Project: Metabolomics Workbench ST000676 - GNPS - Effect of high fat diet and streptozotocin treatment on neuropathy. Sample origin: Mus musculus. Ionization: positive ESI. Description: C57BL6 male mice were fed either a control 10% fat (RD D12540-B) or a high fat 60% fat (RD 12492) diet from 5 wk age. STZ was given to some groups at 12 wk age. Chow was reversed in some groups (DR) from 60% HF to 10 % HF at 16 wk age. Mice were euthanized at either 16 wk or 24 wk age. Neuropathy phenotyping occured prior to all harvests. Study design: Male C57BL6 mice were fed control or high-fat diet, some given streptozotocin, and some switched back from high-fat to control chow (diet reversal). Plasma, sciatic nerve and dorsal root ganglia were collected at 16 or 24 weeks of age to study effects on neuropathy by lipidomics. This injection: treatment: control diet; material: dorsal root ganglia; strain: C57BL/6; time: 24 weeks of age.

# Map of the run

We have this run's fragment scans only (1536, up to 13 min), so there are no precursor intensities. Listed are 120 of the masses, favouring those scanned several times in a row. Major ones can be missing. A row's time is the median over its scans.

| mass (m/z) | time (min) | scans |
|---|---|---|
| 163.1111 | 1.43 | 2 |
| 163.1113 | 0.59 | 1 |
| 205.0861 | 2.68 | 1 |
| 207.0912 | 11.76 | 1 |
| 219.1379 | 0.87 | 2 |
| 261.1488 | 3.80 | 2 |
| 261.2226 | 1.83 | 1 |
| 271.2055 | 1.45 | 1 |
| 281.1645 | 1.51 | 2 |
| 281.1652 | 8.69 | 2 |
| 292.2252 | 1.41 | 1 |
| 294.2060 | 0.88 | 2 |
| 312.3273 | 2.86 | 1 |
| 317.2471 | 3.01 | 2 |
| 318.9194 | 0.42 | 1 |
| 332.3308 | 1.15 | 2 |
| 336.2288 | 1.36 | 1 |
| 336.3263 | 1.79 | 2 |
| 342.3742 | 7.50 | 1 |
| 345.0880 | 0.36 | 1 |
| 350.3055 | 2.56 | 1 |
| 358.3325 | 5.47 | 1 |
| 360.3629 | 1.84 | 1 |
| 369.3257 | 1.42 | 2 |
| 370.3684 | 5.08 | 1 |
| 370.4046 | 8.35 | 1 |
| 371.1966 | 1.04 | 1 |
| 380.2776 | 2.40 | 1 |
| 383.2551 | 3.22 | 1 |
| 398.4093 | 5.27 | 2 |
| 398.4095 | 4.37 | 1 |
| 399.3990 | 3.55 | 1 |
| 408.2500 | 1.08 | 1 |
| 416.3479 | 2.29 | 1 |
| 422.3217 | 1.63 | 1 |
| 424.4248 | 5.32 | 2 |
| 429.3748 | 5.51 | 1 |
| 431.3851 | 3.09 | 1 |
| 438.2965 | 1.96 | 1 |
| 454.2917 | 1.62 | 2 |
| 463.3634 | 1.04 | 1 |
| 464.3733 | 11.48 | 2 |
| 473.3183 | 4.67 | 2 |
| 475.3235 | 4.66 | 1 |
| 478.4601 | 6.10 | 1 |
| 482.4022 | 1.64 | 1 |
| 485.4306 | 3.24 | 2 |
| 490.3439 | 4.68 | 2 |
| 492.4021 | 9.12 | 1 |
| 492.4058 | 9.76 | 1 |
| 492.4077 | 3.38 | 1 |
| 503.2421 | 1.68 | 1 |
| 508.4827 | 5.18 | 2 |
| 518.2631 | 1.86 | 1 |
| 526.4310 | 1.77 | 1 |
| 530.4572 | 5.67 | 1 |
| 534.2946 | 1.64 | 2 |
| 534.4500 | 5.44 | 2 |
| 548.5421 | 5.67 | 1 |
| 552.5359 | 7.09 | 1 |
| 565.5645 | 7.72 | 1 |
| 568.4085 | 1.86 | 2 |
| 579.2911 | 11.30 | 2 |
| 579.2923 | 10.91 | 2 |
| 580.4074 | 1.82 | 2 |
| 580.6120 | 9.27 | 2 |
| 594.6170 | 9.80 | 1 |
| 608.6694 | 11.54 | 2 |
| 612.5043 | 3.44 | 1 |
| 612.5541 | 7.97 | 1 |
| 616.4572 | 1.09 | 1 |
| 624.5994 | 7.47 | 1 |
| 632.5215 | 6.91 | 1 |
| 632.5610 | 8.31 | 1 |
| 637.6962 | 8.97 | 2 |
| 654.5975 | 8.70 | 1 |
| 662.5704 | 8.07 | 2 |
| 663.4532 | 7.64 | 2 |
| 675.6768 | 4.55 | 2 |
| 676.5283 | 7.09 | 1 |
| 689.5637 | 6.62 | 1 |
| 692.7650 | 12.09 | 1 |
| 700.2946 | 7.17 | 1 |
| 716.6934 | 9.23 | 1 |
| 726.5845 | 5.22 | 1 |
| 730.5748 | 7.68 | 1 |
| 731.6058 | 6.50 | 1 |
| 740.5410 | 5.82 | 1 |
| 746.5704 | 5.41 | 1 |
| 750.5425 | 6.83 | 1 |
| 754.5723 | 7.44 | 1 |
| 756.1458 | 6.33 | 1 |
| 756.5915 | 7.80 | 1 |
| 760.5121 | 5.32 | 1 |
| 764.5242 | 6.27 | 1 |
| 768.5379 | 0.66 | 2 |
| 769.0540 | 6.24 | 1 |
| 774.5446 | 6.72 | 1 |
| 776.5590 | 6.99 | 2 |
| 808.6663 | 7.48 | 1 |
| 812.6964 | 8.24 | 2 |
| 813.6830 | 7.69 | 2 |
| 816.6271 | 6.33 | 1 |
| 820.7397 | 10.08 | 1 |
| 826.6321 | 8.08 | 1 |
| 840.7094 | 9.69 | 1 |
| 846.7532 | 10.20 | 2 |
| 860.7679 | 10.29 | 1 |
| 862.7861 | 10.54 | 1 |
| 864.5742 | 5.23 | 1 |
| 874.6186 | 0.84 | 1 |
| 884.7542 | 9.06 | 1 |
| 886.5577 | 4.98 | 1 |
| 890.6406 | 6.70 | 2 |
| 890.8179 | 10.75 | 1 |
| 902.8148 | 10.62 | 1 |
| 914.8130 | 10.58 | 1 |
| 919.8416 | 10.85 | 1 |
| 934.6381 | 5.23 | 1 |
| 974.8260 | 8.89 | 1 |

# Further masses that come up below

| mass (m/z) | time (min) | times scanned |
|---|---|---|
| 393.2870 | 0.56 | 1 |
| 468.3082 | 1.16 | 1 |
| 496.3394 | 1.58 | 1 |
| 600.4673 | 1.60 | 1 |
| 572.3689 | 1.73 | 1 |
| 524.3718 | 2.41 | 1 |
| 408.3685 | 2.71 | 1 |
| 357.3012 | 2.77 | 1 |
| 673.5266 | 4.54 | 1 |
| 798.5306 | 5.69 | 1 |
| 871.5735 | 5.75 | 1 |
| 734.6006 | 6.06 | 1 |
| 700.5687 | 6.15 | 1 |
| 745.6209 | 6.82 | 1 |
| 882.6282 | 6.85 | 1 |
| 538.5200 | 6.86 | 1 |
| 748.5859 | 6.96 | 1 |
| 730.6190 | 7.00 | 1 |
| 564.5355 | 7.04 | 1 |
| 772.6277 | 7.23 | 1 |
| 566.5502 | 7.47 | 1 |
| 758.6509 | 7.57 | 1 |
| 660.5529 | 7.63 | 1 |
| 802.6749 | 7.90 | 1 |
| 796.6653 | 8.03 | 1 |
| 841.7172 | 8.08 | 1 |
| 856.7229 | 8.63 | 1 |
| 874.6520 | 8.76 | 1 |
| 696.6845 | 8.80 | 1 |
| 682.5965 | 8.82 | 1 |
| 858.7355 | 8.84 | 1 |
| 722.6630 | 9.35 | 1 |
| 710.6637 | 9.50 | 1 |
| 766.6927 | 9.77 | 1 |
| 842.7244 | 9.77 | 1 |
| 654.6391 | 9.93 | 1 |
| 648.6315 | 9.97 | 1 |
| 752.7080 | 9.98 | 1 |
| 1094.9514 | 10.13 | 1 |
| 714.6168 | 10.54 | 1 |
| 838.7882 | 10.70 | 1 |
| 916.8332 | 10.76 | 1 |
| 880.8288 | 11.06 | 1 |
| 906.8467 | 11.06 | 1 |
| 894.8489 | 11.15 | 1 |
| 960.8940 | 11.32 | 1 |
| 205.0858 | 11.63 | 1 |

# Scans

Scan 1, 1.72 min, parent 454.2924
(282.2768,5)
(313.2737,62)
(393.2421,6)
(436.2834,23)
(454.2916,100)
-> Level 3: LPE 16:0 | C21H44NO7P | [M+H]+.
Assigned peaks: 313.2737 = C19H37O3+; 393.2421 = C19H38O6P+ loss of C2H7NO; 436.2834 = C21H43NO6P+ loss of H2O; 454.2916 = precursor

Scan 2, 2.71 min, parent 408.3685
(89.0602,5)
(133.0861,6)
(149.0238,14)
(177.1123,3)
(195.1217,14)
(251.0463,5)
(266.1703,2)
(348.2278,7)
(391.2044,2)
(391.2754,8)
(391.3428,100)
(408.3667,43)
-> [M+NH4]+ of C22H46O5; a weak lead is 2-[2-[2-(2-tetradecoxyethoxy)ethoxy]ethoxy]ethanol, CCCCCCCCCCCCCCOCCOCCOCCOCCO or something close to it. (p = 0.59). Class: Organooxygen compounds.
Assigned peaks: 195.1217 = C8H19O5+; 391.3428 = C22H47O5+ loss of NH3; 408.3667 = precursor

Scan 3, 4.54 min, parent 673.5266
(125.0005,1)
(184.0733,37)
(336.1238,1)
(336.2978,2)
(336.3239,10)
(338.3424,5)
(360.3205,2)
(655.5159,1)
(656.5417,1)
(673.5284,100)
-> Level 3: SM 32:2;O2 | C37H73N2O6P | [M+H]+. Sum composition; the individual chains are not resolved.
Assigned peaks: 184.0733 = C5H15NO4P+; 336.3239 = C22H42NO+; 338.3424 = C22H44NO+; 673.5284 = precursor

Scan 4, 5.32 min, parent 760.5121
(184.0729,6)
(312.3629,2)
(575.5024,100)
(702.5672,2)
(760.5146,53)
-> [M+H]+ of PS 34:2, C40H74NO10P (rule-based lipid annotation).
Assigned peaks: 575.5024 = C37H67O4+; 760.5146 = precursor

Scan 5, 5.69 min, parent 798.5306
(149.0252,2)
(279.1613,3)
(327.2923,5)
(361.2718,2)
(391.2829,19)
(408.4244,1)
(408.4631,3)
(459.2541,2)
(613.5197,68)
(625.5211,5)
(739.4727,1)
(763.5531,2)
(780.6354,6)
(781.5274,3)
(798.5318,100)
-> Lipid: PS 37:4 (C43H76NO10P, [M+H]+).
Assigned peaks: 391.2829 = C24H39O4+; 613.5197 = C40H69O4+; 798.5318 = precursor

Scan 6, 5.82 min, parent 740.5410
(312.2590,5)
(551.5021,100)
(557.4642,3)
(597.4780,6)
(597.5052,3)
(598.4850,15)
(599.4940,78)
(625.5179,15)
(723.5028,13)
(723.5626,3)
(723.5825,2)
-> Lipid: PG 32:0 (C38H75O10P, [M+NH4]+). Sum composition; the individual chains are not resolved.
Assigned peaks: 551.5021 = C35H67O4+; 598.4850 = C31H69NO7P+; 625.5179 = C34H74O7P+

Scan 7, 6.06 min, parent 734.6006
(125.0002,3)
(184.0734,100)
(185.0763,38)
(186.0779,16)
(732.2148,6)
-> Likely the lipid PC O-33:0 (C41H84NO7P, [M+H]+). This scan alone may not settle the call. (p = 0.77).
Assigned peaks: 184.0734 = C5H15NO4P+

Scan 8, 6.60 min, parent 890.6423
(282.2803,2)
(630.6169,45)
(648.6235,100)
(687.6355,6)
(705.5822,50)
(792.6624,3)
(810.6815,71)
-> [M+H]+ of SHexCer 42:2;O2, C48H91NO11S. (p = 0.92).
Assigned peaks: 630.6169 = C42H80NO2+; 687.6355 = C42H87O4S+; 810.6815 = C48H92NO8+ loss of SO3

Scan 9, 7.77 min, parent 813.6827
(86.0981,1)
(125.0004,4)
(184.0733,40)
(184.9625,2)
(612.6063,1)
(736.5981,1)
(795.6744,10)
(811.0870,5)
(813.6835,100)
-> [M+H]+ of SM 42:2;O2, C47H93N2O6P (rule-based lipid annotation). Only the total of carbons and double bonds is known.
Assigned peaks: 125.0004 = C2H6O4P+; 184.0733 = C5H15NO4P+; 795.6744 = C47H92N2O5P+ loss of H2O; 813.6835 = precursor

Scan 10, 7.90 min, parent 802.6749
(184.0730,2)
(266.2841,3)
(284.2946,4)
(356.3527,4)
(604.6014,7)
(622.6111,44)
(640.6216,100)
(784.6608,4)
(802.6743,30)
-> Likely the lipid HexCer 40:0;O3 (C46H91NO9, [M+H]+). (p = 0.80).
Assigned peaks: 284.2946 = C18H38NO+; 604.6014 = C40H78NO2+; 622.6111 = C40H80NO3+; 640.6216 = C40H82NO4+; 802.6743 = precursor

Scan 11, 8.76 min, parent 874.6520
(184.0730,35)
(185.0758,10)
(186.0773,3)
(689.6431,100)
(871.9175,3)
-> [M+H]+ of PS 42:1, C48H92NO10P (rule-based lipid annotation). Sum composition; the individual chains are not resolved.
Assigned peaks: 689.6431 = C45H85O4+

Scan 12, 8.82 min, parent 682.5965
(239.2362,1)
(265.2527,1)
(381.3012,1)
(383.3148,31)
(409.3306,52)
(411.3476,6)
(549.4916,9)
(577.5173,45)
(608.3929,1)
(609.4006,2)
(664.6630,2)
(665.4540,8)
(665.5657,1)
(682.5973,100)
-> [M+NH4]+ of TG 38:1, C41H76O6 (rule-based lipid annotation). Only the total of carbons and double bonds is known.
Assigned peaks: 383.3148 = C23H43O4+; 409.3306 = C25H45O4+; 411.3476 = C25H47O4+; 577.5173 = C37H69O4+; 682.5973 = precursor

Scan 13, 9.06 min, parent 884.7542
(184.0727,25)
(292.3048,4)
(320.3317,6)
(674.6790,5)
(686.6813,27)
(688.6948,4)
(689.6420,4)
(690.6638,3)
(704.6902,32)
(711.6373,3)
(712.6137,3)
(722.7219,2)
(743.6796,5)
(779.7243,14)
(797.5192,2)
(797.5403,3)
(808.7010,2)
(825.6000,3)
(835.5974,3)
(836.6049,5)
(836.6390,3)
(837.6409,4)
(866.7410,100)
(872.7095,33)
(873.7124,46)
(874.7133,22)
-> A weak lead: HexCer 46:1;O3, C52H101NO9, [M+H]+. (p = 0.53).
Assigned peaks: 320.3317 = C22H42N+; 674.6790 = C45H88NO2+; 686.6813 = C46H88NO2+; 688.6948 = C46H90NO2+; 689.6420 = C45H85O4+; 704.6902 = C46H90NO3+; 743.6796 = C45H91O7+; 866.7410 = C52H100NO8+ loss of H2O

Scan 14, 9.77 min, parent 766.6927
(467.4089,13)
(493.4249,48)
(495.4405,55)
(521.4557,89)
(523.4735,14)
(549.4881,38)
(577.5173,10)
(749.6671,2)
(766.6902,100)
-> Level 3: TG 44:1 | C47H88O6 | [M+NH4]+.
Assigned peaks: 467.4089 = C29H55O4+; 493.4249 = C31H57O4+; 495.4405 = C31H59O4+; 521.4557 = C33H61O4+; 523.4735 = C33H63O4+; 549.4881 = C35H65O4+; 577.5173 = C37H69O4+; 766.6902 = precursor

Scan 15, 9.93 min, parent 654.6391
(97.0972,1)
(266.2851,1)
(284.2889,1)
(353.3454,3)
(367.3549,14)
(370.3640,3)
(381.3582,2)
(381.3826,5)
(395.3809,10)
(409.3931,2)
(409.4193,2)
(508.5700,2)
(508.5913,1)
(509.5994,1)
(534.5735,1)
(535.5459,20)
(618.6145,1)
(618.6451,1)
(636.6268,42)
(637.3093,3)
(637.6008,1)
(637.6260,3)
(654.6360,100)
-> Likely the lipid Cer 41:0;O3 (C41H83NO4, [M+H]+). (p = 0.76).
Assigned peaks: 367.3549 = C24H47O2+; 535.5459 = C36H71O2+; 636.6268 = C41H82NO3+ loss of H2O; 654.6360 = precursor

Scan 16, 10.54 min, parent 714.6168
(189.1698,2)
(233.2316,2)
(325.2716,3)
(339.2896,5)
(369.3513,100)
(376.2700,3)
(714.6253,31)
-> [M+NH4]+ of CE 22:6, C49H76O2 (rule-based lipid annotation). Double-bond position and branching are not determined.
Assigned peaks: 369.3513 = C27H45+; 714.6253 = precursor

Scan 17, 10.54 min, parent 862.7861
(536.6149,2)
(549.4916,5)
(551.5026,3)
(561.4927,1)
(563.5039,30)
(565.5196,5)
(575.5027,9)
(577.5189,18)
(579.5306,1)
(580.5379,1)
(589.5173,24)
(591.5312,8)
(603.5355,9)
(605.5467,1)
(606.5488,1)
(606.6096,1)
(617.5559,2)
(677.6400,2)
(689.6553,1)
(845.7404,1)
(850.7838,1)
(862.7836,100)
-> Lipid: TG 51:2 (C54H100O6, [M+NH4]+). Sum composition; the individual chains are not resolved.
Assigned peaks: 536.6149 = C37H78N+; 549.4916 = C35H65O4+; 551.5026 = C35H67O4+; 563.5039 = C36H67O4+; 565.5196 = C36H69O4+; 575.5027 = C37H67O4+; 577.5189 = C37H69O4+; 579.5306 = C37H71O4+; 589.5173 = C38H69O4+; 591.5312 = C38H71O4+; 603.5355 = C39H71O4+; 677.6400 = C44H85O4+; 862.7836 = precursor

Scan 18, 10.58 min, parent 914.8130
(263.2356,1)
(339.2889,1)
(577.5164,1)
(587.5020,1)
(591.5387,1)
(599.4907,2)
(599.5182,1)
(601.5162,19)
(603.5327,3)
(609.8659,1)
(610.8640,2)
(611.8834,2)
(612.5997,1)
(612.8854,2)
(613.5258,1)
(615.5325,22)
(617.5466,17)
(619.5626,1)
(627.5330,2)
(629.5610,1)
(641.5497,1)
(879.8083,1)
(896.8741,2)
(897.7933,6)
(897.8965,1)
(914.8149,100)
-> Lipid: TG 55:4 (C58H104O6, [M+NH4]+).
Assigned peaks: 577.5164 = C37H69O4+; 591.5387 = C38H71O4+; 601.5162 = C39H69O4+; 603.5327 = C39H71O4+; 615.5325 = C40H71O4+; 617.5466 = C40H73O4+; 619.5626 = C40H75O4+; 627.5330 = C41H71O4+; 641.5497 = C42H73O4+; 897.7933 = C58H105O6+ loss of NH3; 914.8149 = precursor

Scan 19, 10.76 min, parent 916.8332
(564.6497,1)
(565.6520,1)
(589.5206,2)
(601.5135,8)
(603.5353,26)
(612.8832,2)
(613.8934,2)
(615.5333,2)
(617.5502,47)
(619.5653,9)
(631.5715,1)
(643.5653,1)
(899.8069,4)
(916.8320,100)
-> triacylglycerol; TG 55:3; C58H106O6; [M+NH4]+. Only the total of carbons and double bonds is known.
Assigned peaks: 603.5353 = C39H71O4+; 617.5502 = C40H73O4+; 619.5653 = C40H75O4+; 899.8069 = C58H107O6+ loss of NH3; 916.8320 = precursor

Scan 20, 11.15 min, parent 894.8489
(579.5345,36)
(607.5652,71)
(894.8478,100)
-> Lipid: TG 53:0 (C56H108O6, [M+NH4]+). Sum composition; the individual chains are not resolved.
Assigned peaks: 579.5345 = C37H71O4+; 607.5652 = C39H75O4+; 894.8478 = precursor

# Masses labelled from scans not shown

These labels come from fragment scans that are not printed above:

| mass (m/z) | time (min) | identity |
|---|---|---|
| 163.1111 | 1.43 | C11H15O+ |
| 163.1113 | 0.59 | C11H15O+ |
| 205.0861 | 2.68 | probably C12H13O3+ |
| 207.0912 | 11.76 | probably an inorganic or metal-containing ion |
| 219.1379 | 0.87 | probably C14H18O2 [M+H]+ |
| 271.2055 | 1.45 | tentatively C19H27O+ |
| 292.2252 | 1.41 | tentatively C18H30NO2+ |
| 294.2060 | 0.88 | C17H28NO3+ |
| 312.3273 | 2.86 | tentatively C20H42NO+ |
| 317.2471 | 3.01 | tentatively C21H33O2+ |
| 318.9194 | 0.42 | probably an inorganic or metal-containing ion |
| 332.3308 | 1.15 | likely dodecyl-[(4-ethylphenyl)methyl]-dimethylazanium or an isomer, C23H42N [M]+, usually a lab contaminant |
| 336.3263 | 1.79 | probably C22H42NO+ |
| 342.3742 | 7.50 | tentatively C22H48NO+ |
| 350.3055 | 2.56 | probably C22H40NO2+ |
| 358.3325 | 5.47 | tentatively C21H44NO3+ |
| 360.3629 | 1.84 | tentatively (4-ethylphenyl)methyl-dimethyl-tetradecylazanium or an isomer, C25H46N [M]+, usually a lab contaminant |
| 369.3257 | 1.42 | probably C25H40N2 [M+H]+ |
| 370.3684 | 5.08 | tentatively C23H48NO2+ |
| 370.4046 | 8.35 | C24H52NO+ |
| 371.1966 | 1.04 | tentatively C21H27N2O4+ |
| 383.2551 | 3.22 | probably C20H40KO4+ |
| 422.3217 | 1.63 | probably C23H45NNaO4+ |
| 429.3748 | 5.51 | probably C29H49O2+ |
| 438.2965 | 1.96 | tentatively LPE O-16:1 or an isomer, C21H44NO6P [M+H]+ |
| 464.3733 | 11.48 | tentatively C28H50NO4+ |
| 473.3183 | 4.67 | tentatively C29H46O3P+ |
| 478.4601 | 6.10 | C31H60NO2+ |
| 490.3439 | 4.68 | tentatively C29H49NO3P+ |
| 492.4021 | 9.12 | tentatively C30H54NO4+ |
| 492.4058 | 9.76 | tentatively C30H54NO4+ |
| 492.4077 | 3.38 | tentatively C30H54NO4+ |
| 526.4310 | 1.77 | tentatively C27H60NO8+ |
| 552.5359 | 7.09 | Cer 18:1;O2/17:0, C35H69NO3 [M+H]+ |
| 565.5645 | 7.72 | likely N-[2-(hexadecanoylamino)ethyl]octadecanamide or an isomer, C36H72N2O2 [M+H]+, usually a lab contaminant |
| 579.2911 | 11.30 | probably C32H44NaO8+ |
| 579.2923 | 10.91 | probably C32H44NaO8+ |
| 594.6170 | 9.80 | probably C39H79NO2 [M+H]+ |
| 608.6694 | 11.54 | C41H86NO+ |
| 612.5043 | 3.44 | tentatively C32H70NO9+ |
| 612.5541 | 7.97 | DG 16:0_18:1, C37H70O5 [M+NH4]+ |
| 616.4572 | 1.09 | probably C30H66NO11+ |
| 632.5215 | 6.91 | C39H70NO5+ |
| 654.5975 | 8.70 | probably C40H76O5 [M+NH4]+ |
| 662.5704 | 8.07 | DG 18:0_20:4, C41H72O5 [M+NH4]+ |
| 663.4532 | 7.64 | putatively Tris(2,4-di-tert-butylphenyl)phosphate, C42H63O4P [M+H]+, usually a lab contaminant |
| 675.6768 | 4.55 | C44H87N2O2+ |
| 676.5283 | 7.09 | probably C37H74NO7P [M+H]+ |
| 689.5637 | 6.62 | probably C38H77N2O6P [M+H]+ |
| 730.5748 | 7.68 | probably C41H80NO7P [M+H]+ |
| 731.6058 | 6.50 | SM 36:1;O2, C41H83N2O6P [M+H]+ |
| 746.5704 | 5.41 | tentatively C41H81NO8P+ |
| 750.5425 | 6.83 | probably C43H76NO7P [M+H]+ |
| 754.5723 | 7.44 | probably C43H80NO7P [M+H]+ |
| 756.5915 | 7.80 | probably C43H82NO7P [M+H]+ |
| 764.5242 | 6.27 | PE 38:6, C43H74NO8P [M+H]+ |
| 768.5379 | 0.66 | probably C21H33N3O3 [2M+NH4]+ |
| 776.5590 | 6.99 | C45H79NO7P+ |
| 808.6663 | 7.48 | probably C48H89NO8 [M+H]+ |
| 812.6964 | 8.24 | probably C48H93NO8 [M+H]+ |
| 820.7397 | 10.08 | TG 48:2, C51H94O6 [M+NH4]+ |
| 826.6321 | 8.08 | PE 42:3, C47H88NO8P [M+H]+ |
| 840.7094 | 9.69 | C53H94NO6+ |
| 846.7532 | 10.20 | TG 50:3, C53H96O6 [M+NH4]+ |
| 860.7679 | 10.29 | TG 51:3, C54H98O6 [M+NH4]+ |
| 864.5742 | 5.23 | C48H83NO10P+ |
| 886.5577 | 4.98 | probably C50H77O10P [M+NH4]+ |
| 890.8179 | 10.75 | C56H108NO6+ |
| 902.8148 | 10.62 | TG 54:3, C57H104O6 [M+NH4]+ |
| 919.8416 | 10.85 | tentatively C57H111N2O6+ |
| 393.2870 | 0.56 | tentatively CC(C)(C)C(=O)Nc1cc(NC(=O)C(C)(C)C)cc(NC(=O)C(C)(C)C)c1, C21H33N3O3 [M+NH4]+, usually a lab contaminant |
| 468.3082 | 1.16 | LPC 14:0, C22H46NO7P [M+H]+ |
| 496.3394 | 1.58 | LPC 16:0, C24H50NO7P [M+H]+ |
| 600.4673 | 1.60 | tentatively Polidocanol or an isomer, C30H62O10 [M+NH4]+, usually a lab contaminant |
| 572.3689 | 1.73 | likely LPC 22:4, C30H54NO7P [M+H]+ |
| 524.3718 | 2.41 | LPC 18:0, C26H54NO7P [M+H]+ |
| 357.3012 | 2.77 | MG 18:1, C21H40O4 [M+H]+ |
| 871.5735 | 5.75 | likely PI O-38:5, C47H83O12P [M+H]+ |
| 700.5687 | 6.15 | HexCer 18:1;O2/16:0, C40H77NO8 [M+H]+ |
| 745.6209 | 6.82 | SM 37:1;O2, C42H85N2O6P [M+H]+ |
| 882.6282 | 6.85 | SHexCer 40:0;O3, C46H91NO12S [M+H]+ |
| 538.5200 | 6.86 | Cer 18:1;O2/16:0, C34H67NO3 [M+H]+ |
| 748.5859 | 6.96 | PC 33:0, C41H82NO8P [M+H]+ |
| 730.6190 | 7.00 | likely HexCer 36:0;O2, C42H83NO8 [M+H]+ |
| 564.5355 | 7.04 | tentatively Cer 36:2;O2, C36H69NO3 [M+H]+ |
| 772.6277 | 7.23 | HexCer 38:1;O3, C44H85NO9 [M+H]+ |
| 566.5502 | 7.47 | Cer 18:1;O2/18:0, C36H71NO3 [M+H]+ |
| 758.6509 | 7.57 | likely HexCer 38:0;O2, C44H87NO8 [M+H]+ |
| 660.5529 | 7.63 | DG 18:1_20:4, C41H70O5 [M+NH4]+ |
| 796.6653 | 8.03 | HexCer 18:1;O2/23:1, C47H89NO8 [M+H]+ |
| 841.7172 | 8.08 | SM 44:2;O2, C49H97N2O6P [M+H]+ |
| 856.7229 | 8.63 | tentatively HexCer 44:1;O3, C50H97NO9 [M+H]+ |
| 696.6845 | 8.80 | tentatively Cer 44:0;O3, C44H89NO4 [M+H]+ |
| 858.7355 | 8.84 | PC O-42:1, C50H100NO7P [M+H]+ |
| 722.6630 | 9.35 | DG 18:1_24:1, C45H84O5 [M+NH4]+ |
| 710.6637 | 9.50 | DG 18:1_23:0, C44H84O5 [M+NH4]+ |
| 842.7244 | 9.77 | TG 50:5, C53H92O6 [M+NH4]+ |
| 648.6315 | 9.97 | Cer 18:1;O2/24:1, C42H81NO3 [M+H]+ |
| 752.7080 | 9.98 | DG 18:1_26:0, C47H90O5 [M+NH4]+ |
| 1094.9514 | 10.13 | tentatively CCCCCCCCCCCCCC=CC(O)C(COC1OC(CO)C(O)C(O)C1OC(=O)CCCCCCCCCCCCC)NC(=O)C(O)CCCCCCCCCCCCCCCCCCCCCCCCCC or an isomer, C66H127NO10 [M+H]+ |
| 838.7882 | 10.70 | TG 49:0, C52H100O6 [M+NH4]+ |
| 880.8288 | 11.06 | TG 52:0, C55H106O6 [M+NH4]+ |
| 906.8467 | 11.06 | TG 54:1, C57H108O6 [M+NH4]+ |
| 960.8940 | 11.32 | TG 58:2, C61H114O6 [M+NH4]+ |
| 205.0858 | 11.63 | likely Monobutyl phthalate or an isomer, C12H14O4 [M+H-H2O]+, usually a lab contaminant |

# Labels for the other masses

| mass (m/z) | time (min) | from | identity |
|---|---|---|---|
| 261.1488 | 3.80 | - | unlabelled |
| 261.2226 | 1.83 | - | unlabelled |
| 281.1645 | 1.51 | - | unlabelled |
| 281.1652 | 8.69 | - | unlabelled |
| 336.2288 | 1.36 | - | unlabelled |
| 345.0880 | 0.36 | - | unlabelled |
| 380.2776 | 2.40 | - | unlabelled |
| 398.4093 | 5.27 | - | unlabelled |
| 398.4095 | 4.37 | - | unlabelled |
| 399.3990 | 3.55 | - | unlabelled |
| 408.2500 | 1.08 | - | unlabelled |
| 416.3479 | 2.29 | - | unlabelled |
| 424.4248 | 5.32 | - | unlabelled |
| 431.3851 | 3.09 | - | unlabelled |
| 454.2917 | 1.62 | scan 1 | LPE 16:0, C21H44NO7P [M+H]+ |
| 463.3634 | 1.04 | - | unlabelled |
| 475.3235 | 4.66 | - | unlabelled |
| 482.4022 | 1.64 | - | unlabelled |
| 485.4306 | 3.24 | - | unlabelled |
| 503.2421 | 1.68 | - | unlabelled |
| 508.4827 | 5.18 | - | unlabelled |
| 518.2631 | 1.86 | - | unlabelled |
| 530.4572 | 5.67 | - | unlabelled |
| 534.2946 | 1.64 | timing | probably [M+K]+ of the molecule that gives 496.3394 (LPC 16:0) |
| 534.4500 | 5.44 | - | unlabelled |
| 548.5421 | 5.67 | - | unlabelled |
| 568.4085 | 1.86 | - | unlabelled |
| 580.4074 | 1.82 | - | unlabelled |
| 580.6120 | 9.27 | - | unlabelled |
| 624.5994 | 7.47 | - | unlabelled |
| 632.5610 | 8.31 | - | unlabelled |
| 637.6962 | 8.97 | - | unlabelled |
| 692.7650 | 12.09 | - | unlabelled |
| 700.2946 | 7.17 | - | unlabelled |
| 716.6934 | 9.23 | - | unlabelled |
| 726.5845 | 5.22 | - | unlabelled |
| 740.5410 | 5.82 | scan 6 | PG 32:0 or its isomer BMP, C38H75O10P [M+NH4]+ |
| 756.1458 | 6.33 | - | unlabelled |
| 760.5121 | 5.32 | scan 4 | PS 34:2, C40H74NO10P [M+H]+ |
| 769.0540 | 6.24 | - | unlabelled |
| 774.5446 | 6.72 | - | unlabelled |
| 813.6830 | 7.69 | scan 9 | SM 42:2;O2, C47H93N2O6P [M+H]+ |
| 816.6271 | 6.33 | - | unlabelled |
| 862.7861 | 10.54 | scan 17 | TG 51:2, C54H100O6 [M+NH4]+ |
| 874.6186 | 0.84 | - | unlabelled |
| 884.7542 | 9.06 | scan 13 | tentatively HexCer 46:1;O3, C52H101NO9 [M+H]+ |
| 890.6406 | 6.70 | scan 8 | SHexCer 42:2;O2, C48H91NO11S [M+H]+ |
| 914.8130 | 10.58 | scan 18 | TG 55:4, C58H104O6 [M+NH4]+ |
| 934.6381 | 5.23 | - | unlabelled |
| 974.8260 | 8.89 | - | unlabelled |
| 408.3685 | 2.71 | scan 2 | tentatively 2-[2-[2-(2-tetradecoxyethoxy)ethoxy]ethoxy]ethanol or an isomer, C22H46O5 [M+NH4]+, usually a lab contaminant |
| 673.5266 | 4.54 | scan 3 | SM 32:2;O2, C37H73N2O6P [M+H]+ |
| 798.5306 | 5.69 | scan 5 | PS 37:4, C43H76NO10P [M+H]+ |
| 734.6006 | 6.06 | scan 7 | likely PC O-33:0, C41H84NO7P [M+H]+ |
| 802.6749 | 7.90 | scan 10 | likely HexCer 40:0;O3, C46H91NO9 [M+H]+ |
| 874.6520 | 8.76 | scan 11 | PS 42:1, C48H92NO10P [M+H]+ |
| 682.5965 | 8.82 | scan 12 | TG 38:1, C41H76O6 [M+NH4]+ |
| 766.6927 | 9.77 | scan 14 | TG 44:1, C47H88O6 [M+NH4]+ |
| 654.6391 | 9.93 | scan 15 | likely Cer 41:0;O3, C41H83NO4 [M+H]+ |
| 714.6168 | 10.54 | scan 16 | CE 22:6, C49H76O2 [M+NH4]+ |
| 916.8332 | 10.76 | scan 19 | TG 55:3, C58H106O6 [M+NH4]+ |
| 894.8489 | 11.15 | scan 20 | TG 53:0, C56H108O6 [M+NH4]+ |

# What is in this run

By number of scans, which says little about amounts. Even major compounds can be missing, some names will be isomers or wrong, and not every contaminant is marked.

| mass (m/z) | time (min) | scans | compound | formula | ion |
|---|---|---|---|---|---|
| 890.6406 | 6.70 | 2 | SHexCer 42:2;O2 | C48H91NO11S | [M+H]+ |
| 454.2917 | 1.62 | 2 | LPE 16:0 | C21H44NO7P | [M+H]+ |
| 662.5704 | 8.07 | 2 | DG 18:0_20:4 | C41H72O5 | [M+NH4]+ |
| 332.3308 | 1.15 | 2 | likely dodecyl-[(4-ethylphenyl)methyl]-dimethylazanium or an isomer, usually a lab contaminant | C23H42N | [M]+ |
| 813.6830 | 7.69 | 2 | SM 42:2;O2 | C47H93N2O6P | [M+H]+ |
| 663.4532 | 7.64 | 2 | putatively Tris(2,4-di-tert-butylphenyl)phosphate, usually a lab contaminant | C42H63O4P | [M+H]+ |
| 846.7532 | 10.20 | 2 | TG 50:3 | C53H96O6 | [M+NH4]+ |
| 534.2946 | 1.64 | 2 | LPC 16:0 | C24H50NO7P | probably [M+K]+ |
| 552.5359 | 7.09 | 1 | Cer 18:1;O2/17:0 | C35H69NO3 | [M+H]+ |
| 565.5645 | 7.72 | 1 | likely N-[2-(hexadecanoylamino)ethyl]octadecanamide or an isomer, usually a lab contaminant | C36H72N2O2 | [M+H]+ |
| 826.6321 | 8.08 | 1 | PE 42:3 | C47H88NO8P | [M+H]+ |
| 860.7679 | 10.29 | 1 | TG 51:3 | C54H98O6 | [M+NH4]+ |
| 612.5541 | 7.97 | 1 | DG 16:0_18:1 | C37H70O5 | [M+NH4]+ |
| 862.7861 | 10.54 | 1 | TG 51:2 | C54H100O6 | [M+NH4]+ |
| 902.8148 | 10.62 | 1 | TG 54:3 | C57H104O6 | [M+NH4]+ |
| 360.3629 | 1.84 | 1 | tentatively (4-ethylphenyl)methyl-dimethyl-tetradecylazanium or an isomer, usually a lab contaminant | C25H46N | [M]+ |
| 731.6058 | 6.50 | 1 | SM 36:1;O2 | C41H83N2O6P | [M+H]+ |
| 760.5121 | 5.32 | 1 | PS 34:2 | C40H74NO10P | [M+H]+ |
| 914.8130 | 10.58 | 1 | TG 55:4 | C58H104O6 | [M+NH4]+ |
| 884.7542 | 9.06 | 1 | tentatively HexCer 46:1;O3 | C52H101NO9 | [M+H]+ |
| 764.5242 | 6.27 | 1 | PE 38:6 | C43H74NO8P | [M+H]+ |
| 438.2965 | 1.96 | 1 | tentatively LPE O-16:1 or an isomer | C21H44NO6P | [M+H]+ |
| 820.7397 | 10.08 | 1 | TG 48:2 | C51H94O6 | [M+NH4]+ |
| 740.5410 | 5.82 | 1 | PG 32:0 or its isomer BMP | C38H75O10P | [M+NH4]+ |
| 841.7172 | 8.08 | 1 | SM 44:2;O2 | C49H97N2O6P | [M+H]+ |
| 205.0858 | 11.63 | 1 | likely Monobutyl phthalate or an isomer, usually a lab contaminant | C12H14O4 | [M+H-H2O]+ |
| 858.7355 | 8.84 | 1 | PC O-42:1 | C50H100NO7P | [M+H]+ |
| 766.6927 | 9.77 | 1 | TG 44:1 | C47H88O6 | [M+NH4]+ |
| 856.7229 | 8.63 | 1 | tentatively HexCer 44:1;O3 | C50H97NO9 | [M+H]+ |
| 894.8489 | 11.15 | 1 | TG 53:0 | C56H108O6 | [M+NH4]+ |
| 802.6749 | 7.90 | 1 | likely HexCer 40:0;O3 | C46H91NO9 | [M+H]+ |
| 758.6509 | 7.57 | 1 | likely HexCer 38:0;O2 | C44H87NO8 | [M+H]+ |
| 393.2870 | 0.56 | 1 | tentatively CC(C)(C)C(=O)Nc1cc(NC(=O)C(C)(C)C)cc(NC(=O)C(C)(C)C)c1, usually a lab contaminant | C21H33N3O3 | [M+NH4]+ |
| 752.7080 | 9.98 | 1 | DG 18:1_26:0 | C47H90O5 | [M+NH4]+ |
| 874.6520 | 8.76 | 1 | PS 42:1 | C48H92NO10P | [M+H]+ |
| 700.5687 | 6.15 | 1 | HexCer 18:1;O2/16:0 | C40H77NO8 | [M+H]+ |
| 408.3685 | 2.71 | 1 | tentatively 2-[2-[2-(2-tetradecoxyethoxy)ethoxy]ethoxy]ethanol or an isomer, usually a lab contaminant | C22H46O5 | [M+NH4]+ |
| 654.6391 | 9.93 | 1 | likely Cer 41:0;O3 | C41H83NO4 | [M+H]+ |
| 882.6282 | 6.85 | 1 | SHexCer 40:0;O3 | C46H91NO12S | [M+H]+ |
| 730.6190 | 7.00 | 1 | likely HexCer 36:0;O2 | C42H83NO8 | [M+H]+ |
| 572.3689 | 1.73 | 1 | likely LPC 22:4 | C30H54NO7P | [M+H]+ |
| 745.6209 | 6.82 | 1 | SM 37:1;O2 | C42H85N2O6P | [M+H]+ |
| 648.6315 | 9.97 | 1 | Cer 18:1;O2/24:1 | C42H81NO3 | [M+H]+ |
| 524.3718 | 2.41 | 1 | LPC 18:0 | C26H54NO7P | [M+H]+ |
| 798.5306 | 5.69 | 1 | PS 37:4 | C43H76NO10P | [M+H]+ |
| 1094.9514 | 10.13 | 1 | tentatively CCCCCCCCCCCCCC=CC(O)C(COC1OC(CO)C(O)C(O)C1OC(=O)CCCCCCCCCCCCC)NC(=O)C(O)CCCCCCCCCCCCCCCCCCCCCCCCCC or an isomer | C66H127NO10 | [M+H]+ |
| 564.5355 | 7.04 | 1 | tentatively Cer 36:2;O2 | C36H69NO3 | [M+H]+ |
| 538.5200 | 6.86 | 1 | Cer 18:1;O2/16:0 | C34H67NO3 | [M+H]+ |
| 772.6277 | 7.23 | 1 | HexCer 38:1;O3 | C44H85NO9 | [M+H]+ |
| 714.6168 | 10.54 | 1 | CE 22:6 | C49H76O2 | [M+NH4]+ |
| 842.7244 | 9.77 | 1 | TG 50:5 | C53H92O6 | [M+NH4]+ |
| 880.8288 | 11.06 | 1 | TG 52:0 | C55H106O6 | [M+NH4]+ |
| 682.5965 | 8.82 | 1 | TG 38:1 | C41H76O6 | [M+NH4]+ |
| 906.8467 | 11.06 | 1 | TG 54:1 | C57H108O6 | [M+NH4]+ |
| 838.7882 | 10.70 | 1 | TG 49:0 | C52H100O6 | [M+NH4]+ |
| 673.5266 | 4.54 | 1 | SM 32:2;O2 | C37H73N2O6P | [M+H]+ |
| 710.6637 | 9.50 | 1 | DG 18:1_23:0 | C44H84O5 | [M+NH4]+ |
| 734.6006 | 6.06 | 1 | likely PC O-33:0 | C41H84NO7P | [M+H]+ |
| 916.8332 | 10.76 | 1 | TG 55:3 | C58H106O6 | [M+NH4]+ |
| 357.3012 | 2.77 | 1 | MG 18:1 | C21H40O4 | [M+H]+ |
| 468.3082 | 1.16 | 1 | LPC 14:0 | C22H46NO7P | [M+H]+ |
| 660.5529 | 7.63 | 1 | DG 18:1_20:4 | C41H70O5 | [M+NH4]+ |
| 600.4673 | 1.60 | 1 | tentatively Polidocanol or an isomer, usually a lab contaminant | C30H62O10 | [M+NH4]+ |
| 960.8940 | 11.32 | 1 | TG 58:2 | C61H114O6 | [M+NH4]+ |
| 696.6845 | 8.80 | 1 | tentatively Cer 44:0;O3 | C44H89NO4 | [M+H]+ |
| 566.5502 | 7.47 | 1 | Cer 18:1;O2/18:0 | C36H71NO3 | [M+H]+ |
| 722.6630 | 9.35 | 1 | DG 18:1_24:1 | C45H84O5 | [M+NH4]+ |
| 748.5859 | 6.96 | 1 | PC 33:0 | C41H82NO8P | [M+H]+ |
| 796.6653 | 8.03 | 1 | HexCer 18:1;O2/23:1 | C47H89NO8 | [M+H]+ |
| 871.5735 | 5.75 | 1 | likely PI O-38:5 | C47H83O12P | [M+H]+ |